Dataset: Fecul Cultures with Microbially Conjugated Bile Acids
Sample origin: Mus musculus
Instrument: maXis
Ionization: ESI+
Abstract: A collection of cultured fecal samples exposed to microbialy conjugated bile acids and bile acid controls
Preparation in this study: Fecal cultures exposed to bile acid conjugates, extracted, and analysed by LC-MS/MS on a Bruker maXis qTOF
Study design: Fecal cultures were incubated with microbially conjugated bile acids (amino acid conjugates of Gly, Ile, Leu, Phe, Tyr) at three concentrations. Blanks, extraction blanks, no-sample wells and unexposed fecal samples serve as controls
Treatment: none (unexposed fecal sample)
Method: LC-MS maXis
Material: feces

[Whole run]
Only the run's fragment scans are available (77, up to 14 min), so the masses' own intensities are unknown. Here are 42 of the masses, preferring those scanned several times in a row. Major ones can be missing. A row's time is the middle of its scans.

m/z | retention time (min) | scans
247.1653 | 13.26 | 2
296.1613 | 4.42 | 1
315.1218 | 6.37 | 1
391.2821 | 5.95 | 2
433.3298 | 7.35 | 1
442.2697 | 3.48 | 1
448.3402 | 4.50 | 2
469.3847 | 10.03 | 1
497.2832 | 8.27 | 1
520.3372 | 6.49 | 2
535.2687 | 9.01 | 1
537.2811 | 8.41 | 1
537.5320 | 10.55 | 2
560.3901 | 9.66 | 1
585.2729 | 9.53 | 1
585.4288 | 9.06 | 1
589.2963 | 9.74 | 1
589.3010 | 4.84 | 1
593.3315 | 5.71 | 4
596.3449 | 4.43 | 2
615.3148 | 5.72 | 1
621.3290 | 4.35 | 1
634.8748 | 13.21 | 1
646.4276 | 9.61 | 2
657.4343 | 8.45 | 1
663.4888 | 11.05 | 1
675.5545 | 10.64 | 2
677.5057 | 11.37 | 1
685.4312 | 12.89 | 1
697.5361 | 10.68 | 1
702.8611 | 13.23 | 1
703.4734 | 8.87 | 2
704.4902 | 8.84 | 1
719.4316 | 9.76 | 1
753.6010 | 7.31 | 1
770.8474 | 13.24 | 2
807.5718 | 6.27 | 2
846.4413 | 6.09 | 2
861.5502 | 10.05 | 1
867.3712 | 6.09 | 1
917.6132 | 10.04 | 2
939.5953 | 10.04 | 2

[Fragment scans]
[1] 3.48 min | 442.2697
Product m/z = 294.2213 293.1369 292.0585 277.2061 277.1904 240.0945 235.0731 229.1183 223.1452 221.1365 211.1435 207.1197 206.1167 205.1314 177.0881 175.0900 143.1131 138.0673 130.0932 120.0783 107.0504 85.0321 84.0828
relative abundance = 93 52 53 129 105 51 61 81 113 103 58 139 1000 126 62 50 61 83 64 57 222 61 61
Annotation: C25H36N3O4+; most likely C25H35N3O4 as [M+H]+. No structure assigned. This scan alone may not settle the call. (p = 0.74).
Peaks:
- 294.2213 C21H28N+
- 240.0945 C10H14N3O4+
- 235.0731 C16H11O2+
- 223.1452 C17H19+
- 211.1435 C11H19N2O2+
- 206.1167 C12H16NO2+
- 205.1314 C12H17N2O+
- 120.0783 C8H10N+
Chance of each structure for C25H35N3O4 [M+H]+:
- O=C(CCc1ccccc1O)NCCCCNCCCNC(=O)CCc1ccccc1O (in silico) (0.10)
- not listed (0.90)

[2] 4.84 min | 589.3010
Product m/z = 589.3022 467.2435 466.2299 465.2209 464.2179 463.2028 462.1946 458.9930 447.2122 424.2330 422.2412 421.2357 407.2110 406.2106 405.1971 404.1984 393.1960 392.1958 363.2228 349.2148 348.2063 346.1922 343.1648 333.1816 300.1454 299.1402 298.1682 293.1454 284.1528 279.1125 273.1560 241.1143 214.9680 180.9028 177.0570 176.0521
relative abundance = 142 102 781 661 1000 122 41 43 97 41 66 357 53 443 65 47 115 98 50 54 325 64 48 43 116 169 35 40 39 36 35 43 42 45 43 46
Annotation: C33H41N4O6+; most likely C33H40N4O6 as [M+H]+. No structure assigned. (p = 0.84). Likely class: Tetrapyrroles and derivatives.
Peaks:
- 589.3022 precursor
- 467.2435 C29H31N4O2+
- 465.2209 C28H33O6+
- 463.2028 C28H31O6+
- 462.1946 C26H28N3O5+
- 447.2122 C28H31O5+
- 424.2330 C28H30N3O+
- 405.1971 C21H29N2O6+
- 349.2148 C24H29O2+
- 348.2063 C22H26N3O+
- 346.1922 C15H28N3O6+
- 333.1816 C23H25O2+
- 300.1454 C20H18N3+
- 299.1402 C22H19O+
Chance of each structure for C33H40N4O6 [M+H]+:
- CC=C1C(=CC2=NC(=Cc3[nH]c(CC4NC(=O)C(CC)=C4C)c(C)c3CCC(=O)O)C(CCC(=O)O)=C2C)NC(=O)C1C (in silico) (0.13)
- not listed (0.87)

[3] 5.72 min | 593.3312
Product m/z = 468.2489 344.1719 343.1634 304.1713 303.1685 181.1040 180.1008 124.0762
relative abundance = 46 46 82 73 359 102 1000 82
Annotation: Tentatively Urobilinogen, CCC1=C(C)C(Cc2[nH]c(Cc3[nH]c(CC4NC(=O)C(C)=C4CC)c(C)c3CCC(=O)O)c(CCC(=O)O)c2C)NC1=O (C33H44N4O6, [M+H]+). (p = 0.65). Likely class: Tetrapyrroles and derivatives.
Peaks:
- 344.1719 C22H22N3O+
- 303.1685 C17H23N2O3+
- 180.1008 C10H14NO2+
Chance of each structure for C33H44N4O6 [M+H]+:
- Urobilinogen, CCC1=C(C)C(Cc2[nH]c(Cc3[nH]c(CC4NC(=O)C(C)=C4CC)c(C)c3CCC(=O)O)c(CCC(=O)O)c2C)NC1=O (0.65)
- CCC1=C(C)C(Cc2[nH]c(Cc3[nH]c(CC4NC(=O)C(CC)=C4C)c(C)c3CCC(=O)O)c(CCC(=O)O)c2C)NC1=O (0.06)
- not listed (0.29)

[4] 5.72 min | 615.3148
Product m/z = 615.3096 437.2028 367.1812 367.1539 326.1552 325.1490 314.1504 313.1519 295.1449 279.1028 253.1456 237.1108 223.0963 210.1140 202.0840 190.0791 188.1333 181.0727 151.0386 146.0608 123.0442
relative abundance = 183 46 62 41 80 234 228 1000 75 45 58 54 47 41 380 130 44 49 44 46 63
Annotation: Appears at about the same time as scan 3, and together they fit one molecule, C33H44N4O6, as [M+H]+ there and [M+Na]+ here. [M+Na]+ of C33H44N4O6, probably Urobilinogen, CCC1=C(C)C(Cc2[nH]c(Cc3[nH]c(CC4NC(=O)C(C)=C4CC)c(C)c3CCC(=O)O)c(CCC(=O)O)c2C)NC1=O. (p = 0.70). Likely class: Tetrapyrroles and derivatives.
Peaks:
- 615.3096 precursor
- 279.1028 C10H16N4NaO4+
- 151.0386 C8H7O3+
- 123.0442 C7H7O2+
Chance of each structure for C33H44N4O6 [M+Na]+:
- Urobilinogen, CCC1=C(C)C(Cc2[nH]c(Cc3[nH]c(CC4NC(=O)C(C)=C4CC)c(C)c3CCC(=O)O)c(CCC(=O)O)c2C)NC1=O (0.70)
- CCC1=C(C)C(Cc2[nH]c(Cc3[nH]c(CC4NC(=O)C(CC)=C4C)c(C)c3CCC(=O)O)c(CCC(=O)O)c2C)NC1=O (0.08)
- not listed (0.22)

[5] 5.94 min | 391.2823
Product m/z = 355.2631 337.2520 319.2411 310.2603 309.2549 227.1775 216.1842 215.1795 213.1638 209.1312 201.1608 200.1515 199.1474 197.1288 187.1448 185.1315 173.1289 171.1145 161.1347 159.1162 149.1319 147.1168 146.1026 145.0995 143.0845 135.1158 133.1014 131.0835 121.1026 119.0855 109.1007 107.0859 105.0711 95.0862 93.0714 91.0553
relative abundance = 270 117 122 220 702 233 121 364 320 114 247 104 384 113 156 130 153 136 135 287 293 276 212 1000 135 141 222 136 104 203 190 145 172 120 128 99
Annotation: Level 3: C24H38O4 | [M+H]+ | 12-Ketolithocholic acid or isomer | CC(CCC(=O)O)C1CCC2C3CCC4CC(O)CCC4(C)C3CC(=O)C12C. Class: Lipids and lipid-like molecules / Steroids and steroid derivatives.
Peaks:
- 355.2631 C24H35O2+ (2 H2O lost)
- 337.2520 C24H33O+ (3 H2O lost)
- 319.2411 C24H31+
- 309.2549 C23H33+
- 227.1775 C17H23+
- 215.1795 C16H23+
- 213.1638 C16H21+
- 209.1312 C16H17+
- 201.1608 C15H21+
- 199.1474 C15H19+
- 187.1448 C14H19+
- 185.1315 C14H17+
- 171.1145 C13H15+
- 159.1162 C12H15+
- 149.1319 C11H17+
- 147.1168 C11H15+
- 145.0995 C11H13+
- 135.1158 C10H15+
- 133.1014 C10H13+
- 131.0835 C10H11+
- 119.0855 C9H11+
- 109.1007 C8H13+
- 107.0859 C8H11+
- 95.0862 C7H11+

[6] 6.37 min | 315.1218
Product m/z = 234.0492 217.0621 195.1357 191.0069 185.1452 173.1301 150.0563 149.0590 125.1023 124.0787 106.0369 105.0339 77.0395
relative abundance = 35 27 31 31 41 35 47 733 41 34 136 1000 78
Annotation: [M+H]+ of C18H18O5, probably Diethylene glycol dibenzoate, O=C(OCCOCCOC(=O)c1ccccc1)c1ccccc1. (p = 0.80).
Peaks:
- 149.0590 C9H9O2+ (piece *CCOC(=O)c1ccccc1)
- 105.0339 C7H5O+ benzoyl
Chance of each structure for C18H18O5 [M+H]+:
- Diethylene glycol dibenzoate, O=C(OCCOCCOC(=O)c1ccccc1)c1ccccc1 (0.80)
- not listed (0.20)

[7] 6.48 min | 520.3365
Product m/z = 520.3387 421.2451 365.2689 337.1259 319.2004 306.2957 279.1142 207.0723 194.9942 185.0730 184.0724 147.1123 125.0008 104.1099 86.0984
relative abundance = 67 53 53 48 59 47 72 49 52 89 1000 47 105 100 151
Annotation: C26H51NO7P+; most likely C26H50NO7P as [M+H]+. No structure assigned. (p = 0.93).
Peaks:
- 520.3387 precursor
- 421.2451 C24H38O4P+
- 319.2004 C16H32O4P+

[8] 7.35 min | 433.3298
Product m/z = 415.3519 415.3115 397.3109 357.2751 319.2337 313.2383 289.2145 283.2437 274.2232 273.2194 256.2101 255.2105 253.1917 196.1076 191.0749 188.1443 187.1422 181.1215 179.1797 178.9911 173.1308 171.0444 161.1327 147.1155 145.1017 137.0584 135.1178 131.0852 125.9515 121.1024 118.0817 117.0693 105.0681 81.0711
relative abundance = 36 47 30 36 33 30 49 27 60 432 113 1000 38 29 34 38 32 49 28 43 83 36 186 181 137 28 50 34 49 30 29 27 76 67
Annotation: C27H45O4+; most likely C27H44O4 as [M+H]+. No structure assigned. (p = 0.93).
Peaks:
- 289.2145 C19H29O2+
- 273.2194 C19H29O+
- 255.2105 C19H27+
- 181.1215 C11H17O2+
- 173.1308 C13H17+
- 147.1155 C11H15+
- 105.0681 C8H9+

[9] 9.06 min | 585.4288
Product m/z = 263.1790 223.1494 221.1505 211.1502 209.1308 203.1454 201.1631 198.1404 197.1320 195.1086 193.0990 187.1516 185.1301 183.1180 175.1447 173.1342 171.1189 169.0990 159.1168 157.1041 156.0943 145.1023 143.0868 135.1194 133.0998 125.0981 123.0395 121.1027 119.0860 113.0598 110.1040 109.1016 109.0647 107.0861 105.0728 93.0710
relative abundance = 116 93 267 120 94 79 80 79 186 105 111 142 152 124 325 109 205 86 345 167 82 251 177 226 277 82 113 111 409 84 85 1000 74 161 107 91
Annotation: Tentatively Antheraxanthin, CC(C=CC=C(C)C=CC1=C(C)CC(O)CC1(C)C)=CC=CC=C(C)C=CC=C(C)C=CC12OC1(C)CC(O)CC2(C)C or a related isomer (C40H56O3, [M+H]+). (p = 0.63). Likely class: Prenol lipids.
Peaks:
- 263.1790 C20H23+
- 221.1505 C14H21O2+
- 209.1308 C16H17+
- 201.1631 C15H21+
- 197.1320 C15H17+
- 193.0990 C15H13+
- 185.1301 C14H17+
- 169.0990 C13H13+
- 159.1168 C12H15+
- 133.0998 C10H13+
- 119.0860 C9H11+
- 113.0598 C6H9O2+
- 109.1016 C8H13+
- 109.0647 C7H9O+
- 107.0861 C8H11+

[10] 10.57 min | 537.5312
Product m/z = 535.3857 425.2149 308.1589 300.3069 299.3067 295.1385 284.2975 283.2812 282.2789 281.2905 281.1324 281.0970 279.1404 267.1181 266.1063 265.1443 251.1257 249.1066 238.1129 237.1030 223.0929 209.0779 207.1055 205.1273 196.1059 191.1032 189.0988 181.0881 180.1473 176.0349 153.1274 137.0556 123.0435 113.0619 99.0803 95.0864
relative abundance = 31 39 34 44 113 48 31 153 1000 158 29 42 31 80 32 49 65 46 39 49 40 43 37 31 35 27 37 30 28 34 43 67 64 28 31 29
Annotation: C34H69N2O2+; most likely C34H68N2O2 as [M+H]+. No structure assigned. This scan alone may not settle the call. (p = 0.71).
Peaks:
- 282.2789 C18H36NO+
- 281.2905 C18H37N2+
- 153.1274 C10H17O+
- 123.0435 C7H7O2+
Chance of each structure for C34H68N2O2 [M+H]+:
- N-[2-(hexadecanoylamino)ethyl]hexadecanamide, CCCCCCCCCCCCCCCC(=O)NCCNC(=O)CCCCCCCCCCCCCCC (0.25)
- not listed (0.75)

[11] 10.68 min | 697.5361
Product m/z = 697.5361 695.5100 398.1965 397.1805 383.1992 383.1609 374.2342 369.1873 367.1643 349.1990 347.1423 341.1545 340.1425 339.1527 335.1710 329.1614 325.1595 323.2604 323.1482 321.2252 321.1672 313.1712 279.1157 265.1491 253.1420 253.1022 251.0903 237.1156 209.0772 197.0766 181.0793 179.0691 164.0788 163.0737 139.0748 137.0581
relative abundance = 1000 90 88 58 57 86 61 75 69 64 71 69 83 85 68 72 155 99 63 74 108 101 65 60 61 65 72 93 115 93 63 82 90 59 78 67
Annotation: C42H74NaO6+; most likely C42H74O6 as [M+Na]+. No structure assigned. (p = 0.82). Likely class: Steroids and steroid derivatives. This ion alone may not settle the call.
Peaks:
- 697.5361 precursor
- 349.1990 C20H29O5+
- 323.1482 C17H23O6+
- 321.2252 C16H33O6+
- 253.1420 C14H21O4+
- 253.1022 C11H18NaO5+
- 251.0903 C13H15O5+
- 197.0766 C8H14NaO4+
- 179.0691 C10H11O3+
- 163.0737 C10H11O2+
- 139.0748 C8H11O2+
- 137.0581 C8H9O2+

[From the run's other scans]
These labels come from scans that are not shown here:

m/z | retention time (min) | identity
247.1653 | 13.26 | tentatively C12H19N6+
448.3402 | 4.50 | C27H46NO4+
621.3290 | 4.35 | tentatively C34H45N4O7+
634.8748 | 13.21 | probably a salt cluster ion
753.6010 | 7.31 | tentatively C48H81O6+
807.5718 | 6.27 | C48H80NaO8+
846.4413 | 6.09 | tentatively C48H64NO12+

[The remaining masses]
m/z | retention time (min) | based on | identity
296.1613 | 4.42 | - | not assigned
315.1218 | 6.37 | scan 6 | likely Diethylene glycol dibenzoate, C18H18O5 [M+H]+, usually a lab contaminant
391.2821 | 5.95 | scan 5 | tentatively 12-Ketolithocholic acid or an isomer, C24H38O4 [M+H]+
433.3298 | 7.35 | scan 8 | probably C27H44O4 [M+H]+
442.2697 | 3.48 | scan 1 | probably C25H35N3O4 [M+H]+
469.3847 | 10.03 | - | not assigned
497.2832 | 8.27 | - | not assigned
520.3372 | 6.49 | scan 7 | probably C26H50NO7P [M+H]+
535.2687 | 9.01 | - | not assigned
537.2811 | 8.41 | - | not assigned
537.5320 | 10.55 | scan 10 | probably C34H68N2O2 [M+H]+
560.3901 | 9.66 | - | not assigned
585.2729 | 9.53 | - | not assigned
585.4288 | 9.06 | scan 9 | tentatively Antheraxanthin or an isomer, C40H56O3 [M+H]+
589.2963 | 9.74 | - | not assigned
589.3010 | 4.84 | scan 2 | probably C33H40N4O6 [M+H]+
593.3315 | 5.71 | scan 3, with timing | probably [M+H]+ of the molecule that gives 615.3148 (likely Urobilinogen)
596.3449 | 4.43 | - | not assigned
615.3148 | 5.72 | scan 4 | likely Urobilinogen, C33H44N4O6 [M+Na]+
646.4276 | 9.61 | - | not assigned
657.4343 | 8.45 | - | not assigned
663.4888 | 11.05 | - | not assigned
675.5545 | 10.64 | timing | probably [M+H]+ of the molecule that gives 697.5361 (C42H74O6)
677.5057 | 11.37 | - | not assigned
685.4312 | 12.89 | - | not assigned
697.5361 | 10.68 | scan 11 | probably C42H74O6 [M+Na]+
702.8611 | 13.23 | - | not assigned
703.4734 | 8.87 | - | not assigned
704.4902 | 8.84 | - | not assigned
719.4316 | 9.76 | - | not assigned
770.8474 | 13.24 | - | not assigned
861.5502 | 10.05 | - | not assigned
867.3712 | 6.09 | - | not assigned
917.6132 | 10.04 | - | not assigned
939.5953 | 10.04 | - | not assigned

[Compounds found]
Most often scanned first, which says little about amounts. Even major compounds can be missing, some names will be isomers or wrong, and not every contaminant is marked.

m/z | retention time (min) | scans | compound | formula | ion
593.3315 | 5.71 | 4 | likely Urobilinogen | C33H44N4O6 | probably [M+H]+
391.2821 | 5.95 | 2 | tentatively 12-Ketolithocholic acid or an isomer | C24H38O4 | [M+H]+
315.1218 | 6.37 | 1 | likely Diethylene glycol dibenzoate, usually a lab contaminant | C18H18O5 | [M+H]+
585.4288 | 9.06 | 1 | tentatively Antheraxanthin or an isomer | C40H56O3 | [M+H]+